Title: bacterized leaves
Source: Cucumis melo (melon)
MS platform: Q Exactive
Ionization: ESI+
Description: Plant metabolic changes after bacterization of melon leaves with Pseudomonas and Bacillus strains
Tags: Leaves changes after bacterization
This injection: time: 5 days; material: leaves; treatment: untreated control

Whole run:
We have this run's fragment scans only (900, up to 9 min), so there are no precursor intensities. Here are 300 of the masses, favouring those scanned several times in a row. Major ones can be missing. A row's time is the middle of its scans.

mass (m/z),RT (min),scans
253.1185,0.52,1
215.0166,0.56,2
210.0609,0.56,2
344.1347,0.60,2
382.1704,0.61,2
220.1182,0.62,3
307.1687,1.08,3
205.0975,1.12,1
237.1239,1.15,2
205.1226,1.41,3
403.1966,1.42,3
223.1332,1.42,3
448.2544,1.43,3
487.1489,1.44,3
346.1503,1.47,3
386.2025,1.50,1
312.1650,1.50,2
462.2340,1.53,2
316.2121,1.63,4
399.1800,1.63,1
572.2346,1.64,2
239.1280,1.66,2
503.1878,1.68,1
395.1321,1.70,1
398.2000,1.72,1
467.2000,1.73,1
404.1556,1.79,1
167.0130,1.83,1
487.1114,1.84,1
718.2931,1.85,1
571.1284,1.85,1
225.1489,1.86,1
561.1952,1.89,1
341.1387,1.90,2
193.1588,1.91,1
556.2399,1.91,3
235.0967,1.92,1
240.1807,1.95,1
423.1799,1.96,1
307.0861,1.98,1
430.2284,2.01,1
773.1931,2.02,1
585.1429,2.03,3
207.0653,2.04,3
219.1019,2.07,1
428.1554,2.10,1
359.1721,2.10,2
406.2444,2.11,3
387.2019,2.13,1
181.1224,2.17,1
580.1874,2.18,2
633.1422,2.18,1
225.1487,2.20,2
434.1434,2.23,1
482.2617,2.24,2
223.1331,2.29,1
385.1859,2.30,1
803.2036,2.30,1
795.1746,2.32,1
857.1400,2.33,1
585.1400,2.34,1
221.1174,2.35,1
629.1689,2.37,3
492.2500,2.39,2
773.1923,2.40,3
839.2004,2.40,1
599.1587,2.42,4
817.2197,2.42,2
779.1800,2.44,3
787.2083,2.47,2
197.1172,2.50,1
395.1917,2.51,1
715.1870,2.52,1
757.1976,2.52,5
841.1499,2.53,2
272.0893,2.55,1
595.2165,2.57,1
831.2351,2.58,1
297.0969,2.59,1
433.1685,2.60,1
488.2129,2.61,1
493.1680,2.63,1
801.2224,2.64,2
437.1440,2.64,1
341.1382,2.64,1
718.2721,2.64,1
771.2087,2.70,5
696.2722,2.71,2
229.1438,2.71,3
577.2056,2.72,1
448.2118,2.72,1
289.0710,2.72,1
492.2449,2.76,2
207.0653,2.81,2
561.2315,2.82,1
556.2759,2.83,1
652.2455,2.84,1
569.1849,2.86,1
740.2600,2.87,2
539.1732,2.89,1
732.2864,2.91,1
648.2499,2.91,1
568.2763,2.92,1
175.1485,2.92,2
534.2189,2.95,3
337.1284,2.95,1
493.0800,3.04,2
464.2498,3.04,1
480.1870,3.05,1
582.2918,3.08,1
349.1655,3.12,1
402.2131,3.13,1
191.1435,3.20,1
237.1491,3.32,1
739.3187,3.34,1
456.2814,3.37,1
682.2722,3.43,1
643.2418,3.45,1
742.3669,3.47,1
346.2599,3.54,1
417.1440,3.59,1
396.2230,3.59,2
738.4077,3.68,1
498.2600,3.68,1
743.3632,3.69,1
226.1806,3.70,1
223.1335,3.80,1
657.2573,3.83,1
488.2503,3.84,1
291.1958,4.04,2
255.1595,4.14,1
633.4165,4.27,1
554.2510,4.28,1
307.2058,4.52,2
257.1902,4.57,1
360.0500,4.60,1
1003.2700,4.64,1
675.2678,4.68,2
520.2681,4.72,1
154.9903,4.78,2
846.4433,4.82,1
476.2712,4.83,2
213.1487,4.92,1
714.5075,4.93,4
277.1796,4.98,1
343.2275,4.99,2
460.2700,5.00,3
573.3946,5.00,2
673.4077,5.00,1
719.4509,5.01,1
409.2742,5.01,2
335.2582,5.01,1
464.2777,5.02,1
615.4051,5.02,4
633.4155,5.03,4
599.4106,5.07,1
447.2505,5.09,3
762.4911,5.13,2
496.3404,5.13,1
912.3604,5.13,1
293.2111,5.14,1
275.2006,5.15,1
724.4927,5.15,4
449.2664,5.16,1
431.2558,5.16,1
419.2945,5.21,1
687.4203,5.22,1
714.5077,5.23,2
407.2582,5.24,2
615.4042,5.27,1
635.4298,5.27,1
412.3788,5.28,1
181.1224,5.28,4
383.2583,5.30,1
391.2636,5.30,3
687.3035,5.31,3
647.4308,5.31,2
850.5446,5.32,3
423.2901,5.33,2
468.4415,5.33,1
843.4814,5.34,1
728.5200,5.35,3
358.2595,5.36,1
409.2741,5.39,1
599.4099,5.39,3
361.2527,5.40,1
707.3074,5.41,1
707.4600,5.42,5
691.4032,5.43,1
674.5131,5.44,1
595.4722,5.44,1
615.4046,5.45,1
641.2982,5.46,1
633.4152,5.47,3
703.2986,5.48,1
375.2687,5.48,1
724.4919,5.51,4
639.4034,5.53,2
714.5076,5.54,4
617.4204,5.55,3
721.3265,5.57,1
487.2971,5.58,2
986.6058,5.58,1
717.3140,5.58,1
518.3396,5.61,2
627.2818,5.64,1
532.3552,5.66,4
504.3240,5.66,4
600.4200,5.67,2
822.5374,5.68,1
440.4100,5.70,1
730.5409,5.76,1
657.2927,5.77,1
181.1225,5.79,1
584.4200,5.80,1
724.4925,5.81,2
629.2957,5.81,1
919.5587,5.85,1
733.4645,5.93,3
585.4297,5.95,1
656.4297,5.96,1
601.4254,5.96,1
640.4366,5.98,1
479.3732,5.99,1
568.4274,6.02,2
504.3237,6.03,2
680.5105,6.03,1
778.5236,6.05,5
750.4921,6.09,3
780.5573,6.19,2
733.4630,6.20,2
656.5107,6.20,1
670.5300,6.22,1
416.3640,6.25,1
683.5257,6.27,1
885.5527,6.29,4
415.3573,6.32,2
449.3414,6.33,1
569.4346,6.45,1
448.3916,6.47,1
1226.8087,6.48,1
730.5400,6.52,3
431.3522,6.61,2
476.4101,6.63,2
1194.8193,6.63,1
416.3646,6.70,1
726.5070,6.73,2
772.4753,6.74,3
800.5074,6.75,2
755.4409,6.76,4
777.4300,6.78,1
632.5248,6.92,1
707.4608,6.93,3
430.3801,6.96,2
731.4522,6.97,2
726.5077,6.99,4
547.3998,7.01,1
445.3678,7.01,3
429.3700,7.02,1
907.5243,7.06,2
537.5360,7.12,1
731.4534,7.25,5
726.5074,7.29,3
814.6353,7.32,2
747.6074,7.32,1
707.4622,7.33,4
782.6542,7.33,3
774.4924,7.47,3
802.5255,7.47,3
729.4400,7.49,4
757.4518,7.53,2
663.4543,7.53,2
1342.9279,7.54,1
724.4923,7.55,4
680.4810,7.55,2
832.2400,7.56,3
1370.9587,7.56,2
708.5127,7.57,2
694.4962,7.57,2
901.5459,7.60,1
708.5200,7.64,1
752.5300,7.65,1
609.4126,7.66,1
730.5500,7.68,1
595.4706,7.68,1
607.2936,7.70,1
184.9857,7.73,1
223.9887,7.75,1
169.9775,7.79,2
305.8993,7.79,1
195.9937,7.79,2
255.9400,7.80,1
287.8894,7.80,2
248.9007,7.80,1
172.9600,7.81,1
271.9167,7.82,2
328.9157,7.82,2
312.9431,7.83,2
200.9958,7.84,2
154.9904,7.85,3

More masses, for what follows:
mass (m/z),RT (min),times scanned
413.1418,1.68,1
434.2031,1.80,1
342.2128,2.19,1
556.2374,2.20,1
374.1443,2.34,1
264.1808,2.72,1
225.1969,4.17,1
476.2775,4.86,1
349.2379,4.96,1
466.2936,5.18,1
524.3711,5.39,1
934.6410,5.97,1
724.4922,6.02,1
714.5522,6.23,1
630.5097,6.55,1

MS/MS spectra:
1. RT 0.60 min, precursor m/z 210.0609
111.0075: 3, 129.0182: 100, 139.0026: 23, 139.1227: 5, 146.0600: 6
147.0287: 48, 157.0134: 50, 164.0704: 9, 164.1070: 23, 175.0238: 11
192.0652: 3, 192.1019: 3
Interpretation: C6H8O7, seen as [M+NH4]+. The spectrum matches Citric acid, O=C(O)CC(O)(CC(=O)O)C(=O)O (MSI level 2). (Organic acids and derivatives > Carboxylic acids and derivatives)

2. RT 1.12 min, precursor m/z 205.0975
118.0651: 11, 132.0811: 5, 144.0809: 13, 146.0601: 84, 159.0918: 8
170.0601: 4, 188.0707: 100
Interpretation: [M+H]+, C11H12N2O2, NC(Cc1c[nH]c2ccccc12)C(=O)O, Tryptophan [level 2] Could also be O=C(O)CNCc1c[nH]c2ccccc12. Compound class: Organoheterocyclic compounds / Indoles and derivatives.

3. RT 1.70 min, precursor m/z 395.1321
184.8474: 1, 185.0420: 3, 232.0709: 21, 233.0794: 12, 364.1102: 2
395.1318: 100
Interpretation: Syringin, COc1cc(C=CCO)cc(OC)c1OC1OC(CO)C(O)C(O)C1O or a close isomer (C17H24O9, [M+Na]+). Estimated probability 0.91. Likely class: Organooxygen compounds.

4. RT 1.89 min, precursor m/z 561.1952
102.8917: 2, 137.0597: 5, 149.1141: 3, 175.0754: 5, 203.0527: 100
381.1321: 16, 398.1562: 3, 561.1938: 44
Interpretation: [M+Na]+ of C26H34O12; probably Tanegoside (Not validated), COc1cc(C2OCC(C(OC3OC(CO)C(O)C(O)C3O)c3ccc(O)c(OC)c3)C2CO)ccc1O or a near isomer. Estimated probability 0.86. Likely class: Lignan glycosides.
Chance of each structure for C26H34O12 [M+Na]+:
- Tanegoside (Not validated), COc1cc(C2OCC(C(OC3OC(CO)C(O)C(O)C3O)c3ccc(O)c(OC)c3)C2CO)ccc1O (18%)
- something else (82%)

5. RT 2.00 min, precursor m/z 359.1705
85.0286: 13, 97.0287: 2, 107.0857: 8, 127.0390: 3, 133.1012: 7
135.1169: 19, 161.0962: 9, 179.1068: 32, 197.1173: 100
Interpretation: Tentatively CC1(C)CC(OC2OC(CO)C(O)C(O)C2O)CC2(C)OC(=O)C=C12 or a related isomer (C17H26O8, [M+H]+). Estimated probability 0.62. Likely class: Organooxygen compounds.

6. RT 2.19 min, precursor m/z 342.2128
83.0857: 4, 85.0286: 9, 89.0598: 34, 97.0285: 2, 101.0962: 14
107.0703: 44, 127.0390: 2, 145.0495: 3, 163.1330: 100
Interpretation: [M+NH4]+ of C14H28O8; probably CCCCOCCOCCOC1OC(CO)C(O)C(O)C1O or a near isomer. Estimated probability 0.74. Likely class: Organooxygen compounds.

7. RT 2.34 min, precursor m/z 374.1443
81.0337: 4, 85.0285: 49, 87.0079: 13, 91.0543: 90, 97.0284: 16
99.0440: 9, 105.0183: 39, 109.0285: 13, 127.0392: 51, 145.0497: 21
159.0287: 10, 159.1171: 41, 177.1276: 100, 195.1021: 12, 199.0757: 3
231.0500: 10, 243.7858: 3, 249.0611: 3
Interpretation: Tentatively O=C(O)CC(=O)OCC1OC(OCc2ccccc2)C(O)C(O)C1O or a related isomer (C16H20O9, [M+NH4]+). Estimated probability 0.64.

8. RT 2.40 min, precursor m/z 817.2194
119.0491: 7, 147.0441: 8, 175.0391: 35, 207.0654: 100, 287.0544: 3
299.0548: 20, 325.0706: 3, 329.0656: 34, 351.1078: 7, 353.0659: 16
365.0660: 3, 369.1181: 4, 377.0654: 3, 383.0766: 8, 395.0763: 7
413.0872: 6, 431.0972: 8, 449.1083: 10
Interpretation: Tentatively 7-O-(6-sinapoylglucosyl)isoorientin, COc1cc(C=CC(=O)OCC2OC(Oc3cc4oc(-c5ccc(O)c(O)c5)cc(=O)c4c(O)c3C3OC(CO)C(O)C(O)C3O)C(O)C(O)C2O)cc(OC)c1O or a related isomer (C38H40O20, [M+H]+). Estimated probability 0.53. Likely class: Flavonoids.
Chance of each structure for C38H40O20 [M+H]+:
- 7-O-(6-sinapoylglucosyl)isoorientin, COc1cc(C=CC(=O)OCC2OC(Oc3cc4oc(-c5ccc(O)c(O)c5)cc(=O)c4c(O)c3C3OC(CO)C(O)C(O)C3O)C(O)C(O)C2O)cc(OC)c1O (27%)
- something else (73%)

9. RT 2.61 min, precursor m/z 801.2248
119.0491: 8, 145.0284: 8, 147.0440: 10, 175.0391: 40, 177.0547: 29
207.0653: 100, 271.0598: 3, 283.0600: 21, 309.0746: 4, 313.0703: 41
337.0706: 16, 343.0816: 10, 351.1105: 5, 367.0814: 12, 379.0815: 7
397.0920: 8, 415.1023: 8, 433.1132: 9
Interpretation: Tentatively 6'''-O-Sinapoylsaponarin, COc1cc(C=CC(=O)OCC2OC(Oc3cc4oc(-c5ccc(O)cc5)cc(=O)c4c(O)c3C3OC(CO)C(O)C(O)C3O)C(O)C(O)C2O)cc(OC)c1O or a related isomer (C38H40O19, [M+H]+). Estimated probability 0.52. Likely class: Flavonoids.
Chance of each structure for C38H40O19 [M+H]+:
- 6'''-O-Sinapoylsaponarin, COc1cc(C=CC(=O)OCC2OC(Oc3cc4oc(-c5ccc(O)cc5)cc(=O)c4c(O)c3C3OC(CO)C(O)C(O)C3O)C(O)C(O)C2O)cc(OC)c1O (15%)
- 2''-O-(6-sinapoylglucosyl)isovitexin, COc1cc(C=CC(=O)OCC2OC(OC3C(c4c(O)cc5oc(-c6ccc(O)cc6)cc(=O)c5c4O)OC(CO)C(O)C3O)C(O)C(O)C2O)cc(OC)c1O (9%)
- something else (76%)

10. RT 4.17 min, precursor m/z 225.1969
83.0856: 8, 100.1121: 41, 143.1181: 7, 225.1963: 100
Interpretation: Best structure, with high confidence: Dicyclohexylurea, O=C(NC1CCCCC1)NC1CCCCC1 (C13H24N2O, [M+H]+). Estimated probability 0.98. Likely class: Organic carbonic acids and derivatives.
Chance of each structure for C13H24N2O [M+H]+:
- Dicyclohexylurea, O=C(NC1CCCCC1)NC1CCCCC1 (98%)
- something else (2%)

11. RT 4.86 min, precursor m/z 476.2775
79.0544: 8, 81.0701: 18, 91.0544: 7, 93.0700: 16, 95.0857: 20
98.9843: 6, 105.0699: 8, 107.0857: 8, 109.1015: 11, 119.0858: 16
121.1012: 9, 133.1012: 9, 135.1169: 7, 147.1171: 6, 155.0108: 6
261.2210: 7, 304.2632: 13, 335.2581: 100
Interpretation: Level 3: LPE 18:3 | C23H42NO7P | [M+H]+.

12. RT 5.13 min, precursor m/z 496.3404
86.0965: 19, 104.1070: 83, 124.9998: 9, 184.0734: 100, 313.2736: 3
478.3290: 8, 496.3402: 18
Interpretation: Lipid: LPC 16:0 (C24H50NO7P, [M+H]+).

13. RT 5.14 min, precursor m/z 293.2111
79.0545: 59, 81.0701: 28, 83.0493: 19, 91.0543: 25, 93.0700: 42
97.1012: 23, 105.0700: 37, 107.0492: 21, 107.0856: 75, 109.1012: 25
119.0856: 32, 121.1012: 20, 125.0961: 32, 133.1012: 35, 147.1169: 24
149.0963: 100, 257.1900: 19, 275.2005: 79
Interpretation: A weak lead: FA 18:4;O, C18H28O3, [M+H]+. Estimated probability 0.54.

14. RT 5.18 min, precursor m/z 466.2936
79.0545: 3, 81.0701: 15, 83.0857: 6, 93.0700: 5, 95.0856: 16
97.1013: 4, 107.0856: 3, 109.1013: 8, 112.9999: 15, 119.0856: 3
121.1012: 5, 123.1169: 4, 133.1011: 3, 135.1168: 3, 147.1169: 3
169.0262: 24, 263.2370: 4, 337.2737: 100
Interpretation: Tentatively CCCCCC=CCC=CCCCCCCCC(=O)OCC(O)COP(=O)(O)OC or a related isomer (C22H41O7P, [M+NH4]+). Estimated probability 0.52. Likely class: Glycerophospholipids.

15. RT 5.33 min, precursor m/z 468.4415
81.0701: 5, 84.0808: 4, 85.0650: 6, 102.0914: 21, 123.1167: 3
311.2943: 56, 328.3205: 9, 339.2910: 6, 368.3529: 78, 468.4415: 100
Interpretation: [M+H]+ of C29H57NO3; probably CCCCCCCCCCCCCCCCCC(=O)OCCN1C(C)(C)CC(O)CC1(C)C or a near isomer. Estimated probability 0.71. Likely class: Fatty Acyls.

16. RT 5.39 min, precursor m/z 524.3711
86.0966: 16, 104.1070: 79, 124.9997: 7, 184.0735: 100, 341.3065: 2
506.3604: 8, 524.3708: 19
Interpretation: LPC 18:0, C26H54NO7P, [M+H]+; lysophosphatidylcholine by its class-specific fragments.

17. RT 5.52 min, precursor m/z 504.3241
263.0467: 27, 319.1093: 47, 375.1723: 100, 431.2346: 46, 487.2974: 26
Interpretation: Tentatively CC(C)(C)c1cc2c(c(C(C)(C)C)c1)OP(=O)(O)Oc1c(cc(C(C)(C)C)cc1C(C)(C)C)C2 (C29H43O4P, [M+NH4]+). Estimated probability 0.63.
Chance of each structure for C29H43O4P [M+NH4]+:
- CC(C)(C)c1cc2c(c(C(C)(C)C)c1)OP(=O)(O)Oc1c(cc(C(C)(C)C)cc1C(C)(C)C)C2 (63%)
- something else (37%)

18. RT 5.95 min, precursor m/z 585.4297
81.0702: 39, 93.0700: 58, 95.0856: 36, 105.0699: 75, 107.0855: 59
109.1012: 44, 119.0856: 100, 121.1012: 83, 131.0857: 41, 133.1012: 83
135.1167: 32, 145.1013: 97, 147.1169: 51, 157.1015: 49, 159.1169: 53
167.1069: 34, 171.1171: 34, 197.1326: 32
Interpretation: [M+H]+ of C40H56O3. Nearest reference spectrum Antheraxanthin, CC(C=CC=C(C)C=CC1=C(C)CC(O)CC1(C)C)=CC=CC=C(C)C=CC=C(C)C=CC12OC1(C)CC(O)CC2(C)C; the fit is partial, so an isomer is as likely. Class: Lipids and lipid-like molecules > Prenol lipids.

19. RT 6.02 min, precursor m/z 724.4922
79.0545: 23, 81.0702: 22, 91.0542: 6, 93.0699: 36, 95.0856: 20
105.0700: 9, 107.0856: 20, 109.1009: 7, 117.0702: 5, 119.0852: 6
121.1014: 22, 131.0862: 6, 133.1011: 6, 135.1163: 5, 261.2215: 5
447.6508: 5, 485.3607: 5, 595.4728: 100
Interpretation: [M+NH4]+ of C40H67O8P; probably CCC=CCC=CCC=CCCCCCCCC(=O)OCC(COP(=O)(O)OC)OC(=O)CCCCCCCC=CCC=CCC=CCC or a near isomer. Estimated probability 0.79.

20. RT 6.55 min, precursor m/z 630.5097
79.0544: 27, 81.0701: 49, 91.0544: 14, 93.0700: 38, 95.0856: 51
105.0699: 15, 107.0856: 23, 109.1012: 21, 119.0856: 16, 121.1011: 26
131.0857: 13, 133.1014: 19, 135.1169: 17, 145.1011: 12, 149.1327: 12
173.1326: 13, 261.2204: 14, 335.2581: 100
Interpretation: Lipid: DG 18:3_18:3 (C39H64O5, [M+NH4]+). Double-bond positions are not determined.

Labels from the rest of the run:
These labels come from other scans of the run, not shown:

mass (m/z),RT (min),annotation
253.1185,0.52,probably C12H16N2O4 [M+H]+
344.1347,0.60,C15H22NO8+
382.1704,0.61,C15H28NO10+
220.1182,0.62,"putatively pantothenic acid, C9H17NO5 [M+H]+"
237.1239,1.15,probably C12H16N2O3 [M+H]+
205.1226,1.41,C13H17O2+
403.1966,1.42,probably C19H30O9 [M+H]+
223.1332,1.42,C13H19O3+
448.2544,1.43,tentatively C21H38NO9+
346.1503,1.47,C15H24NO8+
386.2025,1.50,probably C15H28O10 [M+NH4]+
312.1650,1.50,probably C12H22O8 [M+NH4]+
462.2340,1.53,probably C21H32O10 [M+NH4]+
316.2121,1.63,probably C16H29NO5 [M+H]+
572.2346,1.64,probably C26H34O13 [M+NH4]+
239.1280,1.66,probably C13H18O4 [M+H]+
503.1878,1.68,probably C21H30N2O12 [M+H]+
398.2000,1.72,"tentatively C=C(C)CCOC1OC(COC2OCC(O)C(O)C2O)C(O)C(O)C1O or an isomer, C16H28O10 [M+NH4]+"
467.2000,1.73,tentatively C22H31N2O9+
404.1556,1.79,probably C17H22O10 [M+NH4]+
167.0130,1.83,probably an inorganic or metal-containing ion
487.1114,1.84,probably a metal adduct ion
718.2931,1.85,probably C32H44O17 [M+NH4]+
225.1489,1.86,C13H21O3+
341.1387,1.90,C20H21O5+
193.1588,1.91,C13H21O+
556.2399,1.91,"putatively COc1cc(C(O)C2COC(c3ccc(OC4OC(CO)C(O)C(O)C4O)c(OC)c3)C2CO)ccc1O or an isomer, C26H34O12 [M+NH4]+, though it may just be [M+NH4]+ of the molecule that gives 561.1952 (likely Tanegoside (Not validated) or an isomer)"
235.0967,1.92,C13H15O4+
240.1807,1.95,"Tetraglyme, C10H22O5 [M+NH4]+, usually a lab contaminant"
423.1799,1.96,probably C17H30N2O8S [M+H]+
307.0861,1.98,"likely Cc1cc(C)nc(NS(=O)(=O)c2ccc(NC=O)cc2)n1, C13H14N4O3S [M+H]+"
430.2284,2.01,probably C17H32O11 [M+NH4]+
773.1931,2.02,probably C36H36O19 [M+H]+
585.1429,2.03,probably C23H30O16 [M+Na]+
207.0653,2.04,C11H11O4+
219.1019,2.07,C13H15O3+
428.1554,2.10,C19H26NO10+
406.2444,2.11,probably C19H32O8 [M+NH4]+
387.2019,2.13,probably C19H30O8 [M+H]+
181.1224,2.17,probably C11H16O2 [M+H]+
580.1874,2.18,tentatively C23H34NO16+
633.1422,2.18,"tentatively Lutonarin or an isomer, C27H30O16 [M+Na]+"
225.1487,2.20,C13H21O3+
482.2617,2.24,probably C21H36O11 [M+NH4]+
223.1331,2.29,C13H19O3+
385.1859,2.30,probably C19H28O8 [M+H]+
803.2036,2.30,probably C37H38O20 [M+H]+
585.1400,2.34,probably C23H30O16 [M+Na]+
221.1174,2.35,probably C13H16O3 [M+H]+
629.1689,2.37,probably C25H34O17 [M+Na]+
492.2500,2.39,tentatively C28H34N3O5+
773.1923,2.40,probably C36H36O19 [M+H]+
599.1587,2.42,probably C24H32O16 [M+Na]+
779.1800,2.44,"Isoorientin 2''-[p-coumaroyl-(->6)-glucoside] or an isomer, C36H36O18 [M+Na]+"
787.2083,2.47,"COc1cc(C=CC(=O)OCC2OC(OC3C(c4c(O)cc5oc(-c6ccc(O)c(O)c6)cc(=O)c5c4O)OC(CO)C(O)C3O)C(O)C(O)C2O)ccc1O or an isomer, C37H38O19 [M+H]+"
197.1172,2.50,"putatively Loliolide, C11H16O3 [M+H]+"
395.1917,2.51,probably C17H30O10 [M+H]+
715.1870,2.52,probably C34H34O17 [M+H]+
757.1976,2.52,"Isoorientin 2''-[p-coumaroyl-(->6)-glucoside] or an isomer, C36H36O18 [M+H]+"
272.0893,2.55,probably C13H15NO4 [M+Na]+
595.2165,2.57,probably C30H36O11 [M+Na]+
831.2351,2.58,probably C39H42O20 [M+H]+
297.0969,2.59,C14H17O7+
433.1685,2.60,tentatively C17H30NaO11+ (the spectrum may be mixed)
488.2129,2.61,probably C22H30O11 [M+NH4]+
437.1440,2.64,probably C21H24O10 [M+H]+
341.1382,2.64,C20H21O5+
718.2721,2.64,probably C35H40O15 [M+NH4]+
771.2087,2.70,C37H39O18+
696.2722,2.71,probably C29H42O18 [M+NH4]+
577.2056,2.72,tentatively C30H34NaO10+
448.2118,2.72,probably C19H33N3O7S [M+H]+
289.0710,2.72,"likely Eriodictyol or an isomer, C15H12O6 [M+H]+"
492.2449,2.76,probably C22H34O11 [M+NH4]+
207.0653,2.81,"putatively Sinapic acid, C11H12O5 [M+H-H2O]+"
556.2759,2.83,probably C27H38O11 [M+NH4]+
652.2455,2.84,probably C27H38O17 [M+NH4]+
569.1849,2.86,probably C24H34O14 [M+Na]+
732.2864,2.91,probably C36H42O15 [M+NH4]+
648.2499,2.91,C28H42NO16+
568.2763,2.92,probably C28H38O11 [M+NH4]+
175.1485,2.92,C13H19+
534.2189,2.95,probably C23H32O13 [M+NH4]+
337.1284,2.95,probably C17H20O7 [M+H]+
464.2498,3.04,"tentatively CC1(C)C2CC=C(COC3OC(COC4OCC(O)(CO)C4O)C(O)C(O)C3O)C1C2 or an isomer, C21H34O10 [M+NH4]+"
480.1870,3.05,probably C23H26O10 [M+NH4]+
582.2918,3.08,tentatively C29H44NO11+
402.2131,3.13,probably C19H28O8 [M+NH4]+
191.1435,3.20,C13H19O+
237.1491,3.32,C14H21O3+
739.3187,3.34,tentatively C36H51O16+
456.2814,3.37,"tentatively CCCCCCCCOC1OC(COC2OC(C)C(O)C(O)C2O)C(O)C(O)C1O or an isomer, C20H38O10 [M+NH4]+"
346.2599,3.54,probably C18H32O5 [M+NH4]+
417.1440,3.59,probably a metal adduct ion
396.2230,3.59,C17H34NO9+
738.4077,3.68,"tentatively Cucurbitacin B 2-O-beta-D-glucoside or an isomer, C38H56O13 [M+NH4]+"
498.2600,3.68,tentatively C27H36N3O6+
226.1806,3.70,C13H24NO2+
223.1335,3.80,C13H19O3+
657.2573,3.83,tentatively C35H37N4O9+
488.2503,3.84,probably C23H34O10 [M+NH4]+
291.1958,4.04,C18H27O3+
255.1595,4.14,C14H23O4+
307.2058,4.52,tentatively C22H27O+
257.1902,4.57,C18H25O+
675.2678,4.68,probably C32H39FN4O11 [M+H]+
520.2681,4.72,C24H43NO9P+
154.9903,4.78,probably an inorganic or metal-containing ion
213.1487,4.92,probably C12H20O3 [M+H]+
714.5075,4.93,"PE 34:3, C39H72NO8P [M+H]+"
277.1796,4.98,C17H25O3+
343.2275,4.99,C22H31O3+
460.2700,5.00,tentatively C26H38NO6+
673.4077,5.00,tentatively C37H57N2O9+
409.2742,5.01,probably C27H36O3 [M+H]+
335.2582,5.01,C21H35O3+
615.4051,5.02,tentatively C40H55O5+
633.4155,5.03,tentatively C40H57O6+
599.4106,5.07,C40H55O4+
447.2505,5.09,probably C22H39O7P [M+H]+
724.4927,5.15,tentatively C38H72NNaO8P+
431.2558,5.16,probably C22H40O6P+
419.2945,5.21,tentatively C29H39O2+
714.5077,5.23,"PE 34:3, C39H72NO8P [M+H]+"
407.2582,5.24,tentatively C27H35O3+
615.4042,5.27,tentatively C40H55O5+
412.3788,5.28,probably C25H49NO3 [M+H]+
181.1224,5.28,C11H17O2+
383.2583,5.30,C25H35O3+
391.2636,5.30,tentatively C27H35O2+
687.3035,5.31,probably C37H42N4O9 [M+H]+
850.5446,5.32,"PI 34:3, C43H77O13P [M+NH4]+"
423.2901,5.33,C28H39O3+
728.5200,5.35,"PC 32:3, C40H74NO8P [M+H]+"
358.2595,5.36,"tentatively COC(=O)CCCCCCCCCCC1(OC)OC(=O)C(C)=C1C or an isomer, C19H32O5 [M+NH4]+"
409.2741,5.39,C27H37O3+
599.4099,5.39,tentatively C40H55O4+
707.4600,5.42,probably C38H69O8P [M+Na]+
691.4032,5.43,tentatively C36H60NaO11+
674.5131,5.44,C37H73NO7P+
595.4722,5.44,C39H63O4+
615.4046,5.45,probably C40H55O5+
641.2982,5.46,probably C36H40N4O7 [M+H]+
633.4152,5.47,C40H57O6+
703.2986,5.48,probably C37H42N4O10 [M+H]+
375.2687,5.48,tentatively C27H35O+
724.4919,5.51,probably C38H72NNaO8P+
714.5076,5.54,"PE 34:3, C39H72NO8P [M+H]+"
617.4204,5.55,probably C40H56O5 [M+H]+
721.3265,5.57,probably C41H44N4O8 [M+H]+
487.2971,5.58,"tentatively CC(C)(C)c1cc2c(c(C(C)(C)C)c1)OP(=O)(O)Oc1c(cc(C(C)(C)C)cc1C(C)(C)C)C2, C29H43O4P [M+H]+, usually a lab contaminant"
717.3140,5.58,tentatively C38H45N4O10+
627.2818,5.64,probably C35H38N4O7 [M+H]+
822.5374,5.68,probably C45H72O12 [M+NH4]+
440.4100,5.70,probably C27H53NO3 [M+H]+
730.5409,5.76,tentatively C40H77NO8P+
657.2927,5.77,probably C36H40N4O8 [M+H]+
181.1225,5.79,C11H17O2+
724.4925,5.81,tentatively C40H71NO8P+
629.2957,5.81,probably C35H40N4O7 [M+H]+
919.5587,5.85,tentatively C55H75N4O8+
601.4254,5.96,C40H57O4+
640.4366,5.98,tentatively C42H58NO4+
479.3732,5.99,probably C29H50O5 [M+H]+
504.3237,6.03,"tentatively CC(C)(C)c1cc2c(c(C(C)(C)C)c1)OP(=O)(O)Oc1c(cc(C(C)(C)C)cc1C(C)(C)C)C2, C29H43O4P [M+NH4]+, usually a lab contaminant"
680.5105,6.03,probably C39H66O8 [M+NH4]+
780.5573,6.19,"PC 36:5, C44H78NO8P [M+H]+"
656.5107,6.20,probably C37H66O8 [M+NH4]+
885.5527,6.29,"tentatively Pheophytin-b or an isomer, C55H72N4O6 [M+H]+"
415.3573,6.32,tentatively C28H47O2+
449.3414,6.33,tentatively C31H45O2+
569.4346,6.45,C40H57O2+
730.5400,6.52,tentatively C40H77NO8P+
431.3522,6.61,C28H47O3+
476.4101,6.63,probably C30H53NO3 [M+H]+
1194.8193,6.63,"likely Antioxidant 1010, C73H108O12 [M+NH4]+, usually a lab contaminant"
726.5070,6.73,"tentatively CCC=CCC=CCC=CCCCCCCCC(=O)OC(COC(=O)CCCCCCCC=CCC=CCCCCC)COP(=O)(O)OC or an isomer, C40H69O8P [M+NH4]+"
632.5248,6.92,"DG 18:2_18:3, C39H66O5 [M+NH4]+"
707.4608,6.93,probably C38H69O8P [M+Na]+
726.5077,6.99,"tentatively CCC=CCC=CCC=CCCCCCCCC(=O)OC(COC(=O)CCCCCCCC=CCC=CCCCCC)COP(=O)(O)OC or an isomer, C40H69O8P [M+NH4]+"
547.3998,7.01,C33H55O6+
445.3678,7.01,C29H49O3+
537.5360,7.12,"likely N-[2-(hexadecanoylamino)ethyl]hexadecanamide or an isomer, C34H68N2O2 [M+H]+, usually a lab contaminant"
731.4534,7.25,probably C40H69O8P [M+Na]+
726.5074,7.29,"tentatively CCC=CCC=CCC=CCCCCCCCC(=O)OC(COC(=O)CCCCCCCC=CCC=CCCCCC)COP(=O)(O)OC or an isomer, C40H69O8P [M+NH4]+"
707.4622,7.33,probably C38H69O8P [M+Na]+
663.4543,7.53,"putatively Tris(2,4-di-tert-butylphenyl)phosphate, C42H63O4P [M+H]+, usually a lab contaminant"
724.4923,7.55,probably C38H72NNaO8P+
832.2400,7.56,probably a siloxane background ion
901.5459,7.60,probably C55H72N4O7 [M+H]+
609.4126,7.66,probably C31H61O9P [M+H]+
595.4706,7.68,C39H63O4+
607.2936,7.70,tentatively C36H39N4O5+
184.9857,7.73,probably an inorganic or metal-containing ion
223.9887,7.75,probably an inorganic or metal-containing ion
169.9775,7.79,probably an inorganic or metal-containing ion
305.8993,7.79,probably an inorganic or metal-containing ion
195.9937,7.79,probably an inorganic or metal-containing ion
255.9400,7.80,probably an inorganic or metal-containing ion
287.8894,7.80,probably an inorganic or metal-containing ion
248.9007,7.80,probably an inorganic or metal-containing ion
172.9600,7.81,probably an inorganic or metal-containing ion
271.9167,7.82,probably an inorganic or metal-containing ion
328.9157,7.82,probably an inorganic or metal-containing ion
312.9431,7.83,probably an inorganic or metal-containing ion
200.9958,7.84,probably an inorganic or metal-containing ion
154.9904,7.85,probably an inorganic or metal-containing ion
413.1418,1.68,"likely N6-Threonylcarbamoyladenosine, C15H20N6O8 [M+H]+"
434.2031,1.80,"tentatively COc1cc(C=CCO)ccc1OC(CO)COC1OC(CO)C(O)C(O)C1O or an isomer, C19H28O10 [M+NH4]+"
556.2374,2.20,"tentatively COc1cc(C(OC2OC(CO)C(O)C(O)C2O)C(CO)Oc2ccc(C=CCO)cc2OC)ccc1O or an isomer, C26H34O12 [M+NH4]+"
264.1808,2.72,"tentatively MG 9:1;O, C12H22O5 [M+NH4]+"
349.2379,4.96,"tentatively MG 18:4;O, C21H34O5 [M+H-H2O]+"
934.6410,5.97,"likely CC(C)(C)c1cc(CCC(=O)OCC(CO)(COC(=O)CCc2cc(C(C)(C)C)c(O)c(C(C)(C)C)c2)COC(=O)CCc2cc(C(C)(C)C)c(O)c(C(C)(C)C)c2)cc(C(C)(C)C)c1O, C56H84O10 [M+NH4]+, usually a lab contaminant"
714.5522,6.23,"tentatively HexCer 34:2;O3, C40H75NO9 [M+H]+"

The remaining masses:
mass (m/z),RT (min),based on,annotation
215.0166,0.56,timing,probably [M+Na]+ of the molecule that gives 210.0609 (putatively Citric acid)
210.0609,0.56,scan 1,"putatively Citric acid, C6H8O7 [M+NH4]+"
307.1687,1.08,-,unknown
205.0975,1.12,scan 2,"putatively Tryptophan or an isomer, C11H12N2O2 [M+H]+"
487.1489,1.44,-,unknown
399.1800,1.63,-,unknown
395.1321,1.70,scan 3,"Syringin or an isomer, C17H24O9 [M+Na]+"
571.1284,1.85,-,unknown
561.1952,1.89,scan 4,"likely Tanegoside (Not validated) or an isomer, C26H34O12 [M+Na]+"
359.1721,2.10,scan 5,"tentatively CC1(C)CC(OC2OC(CO)C(O)C(O)C2O)CC2(C)OC(=O)C=C12 or an isomer, C17H26O8 [M+H]+"
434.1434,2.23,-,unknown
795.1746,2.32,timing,probably [M+Na]+ of the molecule that gives 773.1923 (C36H36O19)
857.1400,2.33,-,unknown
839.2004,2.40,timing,probably [M+Na]+ of the molecule that gives 817.2197 (tentatively 7-O-(6-sinapoylglucosyl)isoorientin or an isomer)
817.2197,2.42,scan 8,"tentatively 7-O-(6-sinapoylglucosyl)isoorientin or an isomer, C38H40O20 [M+H]+"
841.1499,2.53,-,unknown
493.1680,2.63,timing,probably [M+Na]+ of the molecule that gives 488.2129 (C22H30O11)
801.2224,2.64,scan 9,"tentatively 6'''-O-Sinapoylsaponarin or an isomer, C38H40O19 [M+H]+"
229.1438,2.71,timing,probably [M+H-H2O]+ of the molecule that gives 264.1808 (tentatively MG 9:1;O)
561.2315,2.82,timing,probably [M+Na]+ of the molecule that gives 556.2759 (C27H38O11)
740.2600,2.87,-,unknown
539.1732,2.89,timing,probably [M+Na]+ of the molecule that gives 534.2189 (C23H32O13)
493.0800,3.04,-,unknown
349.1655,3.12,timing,probably [M+H-2H2O]+ of the molecule that gives 402.2131 (C19H28O8)
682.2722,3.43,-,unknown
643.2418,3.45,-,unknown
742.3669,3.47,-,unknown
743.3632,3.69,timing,probably [M+Na]+ of the molecule that gives 738.4077 (tentatively Cucurbitacin B 2-O-beta-D-glucoside or an isomer)
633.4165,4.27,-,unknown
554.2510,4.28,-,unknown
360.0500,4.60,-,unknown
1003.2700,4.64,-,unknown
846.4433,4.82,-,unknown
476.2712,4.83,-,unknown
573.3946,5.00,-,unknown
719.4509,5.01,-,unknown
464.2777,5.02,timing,probably [M+NH4]+ of the molecule that gives 447.2505 (C22H39O7P)
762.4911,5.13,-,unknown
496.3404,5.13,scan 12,"LPC 16:0, C24H50NO7P [M+H]+"
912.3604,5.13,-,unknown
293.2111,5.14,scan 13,"tentatively FA 18:4;O, C18H28O3 [M+H]+"
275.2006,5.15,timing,probably [M+H-H2O]+ of the molecule that gives 293.2111 (tentatively FA 18:4;O)
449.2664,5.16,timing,probably [M+H]+ of the molecule that gives 466.2936 (tentatively CCCCCC=CCC=CCCCCCCCC(=O)OCC(O)COP(=O)(O)OC or an isomer)
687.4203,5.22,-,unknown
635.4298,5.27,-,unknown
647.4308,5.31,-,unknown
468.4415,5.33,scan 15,"likely CCCCCCCCCCCCCCCCCC(=O)OCCN1C(C)(C)CC(O)CC1(C)C or an isomer, C29H57NO3 [M+H]+, usually a lab contaminant"
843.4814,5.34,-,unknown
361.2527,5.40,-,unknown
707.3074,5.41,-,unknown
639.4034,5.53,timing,probably [M+Na]+ of the molecule that gives 617.4204 (C40H56O5)
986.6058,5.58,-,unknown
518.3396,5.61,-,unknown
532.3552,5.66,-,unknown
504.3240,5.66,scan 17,"tentatively CC(C)(C)c1cc2c(c(C(C)(C)C)c1)OP(=O)(O)Oc1c(cc(C(C)(C)C)cc1C(C)(C)C)C2, C29H43O4P [M+NH4]+, usually a lab contaminant"
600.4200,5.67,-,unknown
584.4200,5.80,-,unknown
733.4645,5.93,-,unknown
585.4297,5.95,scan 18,"tentatively Antheraxanthin or an isomer, C40H56O3 [M+H]+"
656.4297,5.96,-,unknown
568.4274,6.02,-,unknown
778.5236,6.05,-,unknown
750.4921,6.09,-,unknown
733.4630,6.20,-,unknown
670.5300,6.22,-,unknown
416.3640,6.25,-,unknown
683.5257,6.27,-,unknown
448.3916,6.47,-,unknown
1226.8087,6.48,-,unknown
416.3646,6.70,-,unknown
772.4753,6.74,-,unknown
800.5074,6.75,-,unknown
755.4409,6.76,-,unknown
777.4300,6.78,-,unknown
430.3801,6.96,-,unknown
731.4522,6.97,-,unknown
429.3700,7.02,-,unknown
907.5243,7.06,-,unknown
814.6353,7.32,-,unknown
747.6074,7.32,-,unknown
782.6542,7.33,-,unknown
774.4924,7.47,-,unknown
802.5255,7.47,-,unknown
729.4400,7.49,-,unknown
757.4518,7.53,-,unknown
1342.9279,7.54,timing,"probably [2M+NH4]+ of the molecule that gives 663.4543 (putatively Tris(2,4-di-tert-butylphenyl)phosphate), usually a lab contaminant"
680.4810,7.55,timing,"probably [M+NH4]+ of the molecule that gives 663.4543 (putatively Tris(2,4-di-tert-butylphenyl)phosphate), usually a lab contaminant"
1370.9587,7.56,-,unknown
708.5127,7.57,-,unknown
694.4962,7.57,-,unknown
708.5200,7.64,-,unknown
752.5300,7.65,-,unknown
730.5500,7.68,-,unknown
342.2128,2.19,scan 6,"likely CCCCOCCOCCOC1OC(CO)C(O)C(O)C1O or an isomer, C14H28O8 [M+NH4]+, usually a lab contaminant"
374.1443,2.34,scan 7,"tentatively O=C(O)CC(=O)OCC1OC(OCc2ccccc2)C(O)C(O)C1O or an isomer, C16H20O9 [M+NH4]+"
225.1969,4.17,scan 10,"Dicyclohexylurea, C13H24N2O [M+H]+, usually a lab contaminant"
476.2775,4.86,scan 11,"LPE 18:3, C23H42NO7P [M+H]+"
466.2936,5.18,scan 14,"tentatively CCCCCC=CCC=CCCCCCCCC(=O)OCC(O)COP(=O)(O)OC or an isomer, C22H41O7P [M+NH4]+"
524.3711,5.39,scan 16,"LPC 18:0, C26H54NO7P [M+H]+"
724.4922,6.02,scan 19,"likely CCC=CCC=CCC=CCCCCCCCC(=O)OCC(COP(=O)(O)OC)OC(=O)CCCCCCCC=CCC=CCC=CCC or an isomer, C40H67O8P [M+NH4]+"
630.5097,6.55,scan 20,"DG 18:3_18:3, C39H64O5 [M+NH4]+"

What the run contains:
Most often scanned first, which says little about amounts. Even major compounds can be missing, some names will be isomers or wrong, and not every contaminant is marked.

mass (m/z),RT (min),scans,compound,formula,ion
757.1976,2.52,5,Isoorientin 2''-[p-coumaroyl-(->6)-glucoside] or an isomer,C36H36O18,[M+H]+
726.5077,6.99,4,tentatively CCC=CCC=CCC=CCCCCCCCC(=O)OC(COC(=O)CCCCCCCC=CCC=CCCCCC)COP(=O)(O)OC or an isomer,C40H69O8P,[M+NH4]+
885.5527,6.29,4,tentatively Pheophytin-b or an isomer,C55H72N4O6,[M+H]+
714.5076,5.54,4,PE 34:3,C39H72NO8P,[M+H]+
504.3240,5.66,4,"tentatively CC(C)(C)c1cc2c(c(C(C)(C)C)c1)OP(=O)(O)Oc1c(cc(C(C)(C)C)cc1C(C)(C)C)C2, usually a lab contaminant",C29H43O4P,[M+NH4]+
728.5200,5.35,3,PC 32:3,C40H74NO8P,[M+H]+
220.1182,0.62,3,putatively pantothenic acid,C9H17NO5,[M+H]+
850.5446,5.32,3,PI 34:3,C43H77O13P,[M+NH4]+
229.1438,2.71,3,tentatively MG 9:1;O,C12H22O5,probably [M+H-H2O]+
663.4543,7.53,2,"putatively Tris(2,4-di-tert-butylphenyl)phosphate, usually a lab contaminant",C42H63O4P,[M+H]+
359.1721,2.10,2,tentatively CC1(C)CC(OC2OC(CO)C(O)C(O)C2O)CC2(C)OC(=O)C=C12 or an isomer,C17H26O8,[M+H]+
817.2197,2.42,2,tentatively 7-O-(6-sinapoylglucosyl)isoorientin or an isomer,C38H40O20,[M+H]+
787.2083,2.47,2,COc1cc(C=CC(=O)OCC2OC(OC3C(c4c(O)cc5oc(-c6ccc(O)c(O)c6)cc(=O)c5c4O)OC(CO)C(O)C3O)C(O)C(O)C2O)ccc1O or an isomer,C37H38O19,[M+H]+
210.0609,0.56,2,putatively Citric acid,C6H8O7,[M+NH4]+
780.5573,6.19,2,PC 36:5,C44H78NO8P,[M+H]+
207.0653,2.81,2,putatively Sinapic acid,C11H12O5,[M+H-H2O]+
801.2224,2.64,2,tentatively 6'''-O-Sinapoylsaponarin or an isomer,C38H40O19,[M+H]+
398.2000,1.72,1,tentatively C=C(C)CCOC1OC(COC2OCC(O)C(O)C2O)C(O)C(O)C1O or an isomer,C16H28O10,[M+NH4]+
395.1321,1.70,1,Syringin or an isomer,C17H24O9,[M+Na]+
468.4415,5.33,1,"likely CCCCCCCCCCCCCCCCCC(=O)OCCN1C(C)(C)CC(O)CC1(C)C or an isomer, usually a lab contaminant",C29H57NO3,[M+H]+
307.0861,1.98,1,likely Cc1cc(C)nc(NS(=O)(=O)c2ccc(NC=O)cc2)n1,C13H14N4O3S,[M+H]+
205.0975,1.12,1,putatively Tryptophan or an isomer,C11H12N2O2,[M+H]+
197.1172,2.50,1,putatively Loliolide,C11H16O3,[M+H]+
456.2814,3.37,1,tentatively CCCCCCCCOC1OC(COC2OC(C)C(O)C(O)C2O)C(O)C(O)C1O or an isomer,C20H38O10,[M+NH4]+
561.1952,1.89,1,likely Tanegoside (Not validated) or an isomer,C26H34O12,[M+Na]+
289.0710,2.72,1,likely Eriodictyol or an isomer,C15H12O6,[M+H]+
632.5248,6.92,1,DG 18:2_18:3,C39H66O5,[M+NH4]+
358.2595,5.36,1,tentatively COC(=O)CCCCCCCCCCC1(OC)OC(=O)C(C)=C1C or an isomer,C19H32O5,[M+NH4]+
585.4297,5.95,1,tentatively Antheraxanthin or an isomer,C40H56O3,[M+H]+
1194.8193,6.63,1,"likely Antioxidant 1010, usually a lab contaminant",C73H108O12,[M+NH4]+
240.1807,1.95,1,"Tetraglyme, usually a lab contaminant",C10H22O5,[M+NH4]+
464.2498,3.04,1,tentatively CC1(C)C2CC=C(COC3OC(COC4OCC(O)(CO)C4O)C(O)C(O)C3O)C1C2 or an isomer,C21H34O10,[M+NH4]+
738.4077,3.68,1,tentatively Cucurbitacin B 2-O-beta-D-glucoside or an isomer,C38H56O13,[M+NH4]+
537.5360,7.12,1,"likely N-[2-(hexadecanoylamino)ethyl]hexadecanamide or an isomer, usually a lab contaminant",C34H68N2O2,[M+H]+
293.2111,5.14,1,tentatively FA 18:4;O,C18H28O3,[M+H]+
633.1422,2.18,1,tentatively Lutonarin or an isomer,C27H30O16,[M+Na]+
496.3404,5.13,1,LPC 16:0,C24H50NO7P,[M+H]+
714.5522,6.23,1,tentatively HexCer 34:2;O3,C40H75NO9,[M+H]+
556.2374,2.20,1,tentatively COc1cc(C(OC2OC(CO)C(O)C(O)C2O)C(CO)Oc2ccc(C=CCO)cc2OC)ccc1O or an isomer,C26H34O12,[M+NH4]+
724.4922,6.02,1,likely CCC=CCC=CCC=CCCCCCCCC(=O)OCC(COP(=O)(O)OC)OC(=O)CCCCCCCC=CCC=CCC=CCC or an isomer,C40H67O8P,[M+NH4]+
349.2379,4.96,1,tentatively MG 18:4;O,C21H34O5,[M+H-H2O]+
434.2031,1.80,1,tentatively COc1cc(C=CCO)ccc1OC(CO)COC1OC(CO)C(O)C(O)C1O or an isomer,C19H28O10,[M+NH4]+
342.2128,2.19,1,"likely CCCCOCCOCCOC1OC(CO)C(O)C(O)C1O or an isomer, usually a lab contaminant",C14H28O8,[M+NH4]+
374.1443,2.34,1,tentatively O=C(O)CC(=O)OCC1OC(OCc2ccccc2)C(O)C(O)C1O or an isomer,C16H20O9,[M+NH4]+
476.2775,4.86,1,LPE 18:3,C23H42NO7P,[M+H]+
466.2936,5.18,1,tentatively CCCCCC=CCC=CCCCCCCCC(=O)OCC(O)COP(=O)(O)OC or an isomer,C22H41O7P,[M+NH4]+
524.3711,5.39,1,LPC 18:0,C26H54NO7P,[M+H]+
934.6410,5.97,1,"likely CC(C)(C)c1cc(CCC(=O)OCC(CO)(COC(=O)CCc2cc(C(C)(C)C)c(O)c(C(C)(C)C)c2)COC(=O)CCc2cc(C(C)(C)C)c(O)c(C(C)(C)C)c2)cc(C(C)(C)C)c1O, usually a lab contaminant",C56H84O10,[M+NH4]+
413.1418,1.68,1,likely N6-Threonylcarbamoyladenosine,C15H20N6O8,[M+H]+
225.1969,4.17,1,"Dicyclohexylurea, usually a lab contaminant",C13H24N2O,[M+H]+
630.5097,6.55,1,DG 18:3_18:3,C39H64O5,[M+NH4]+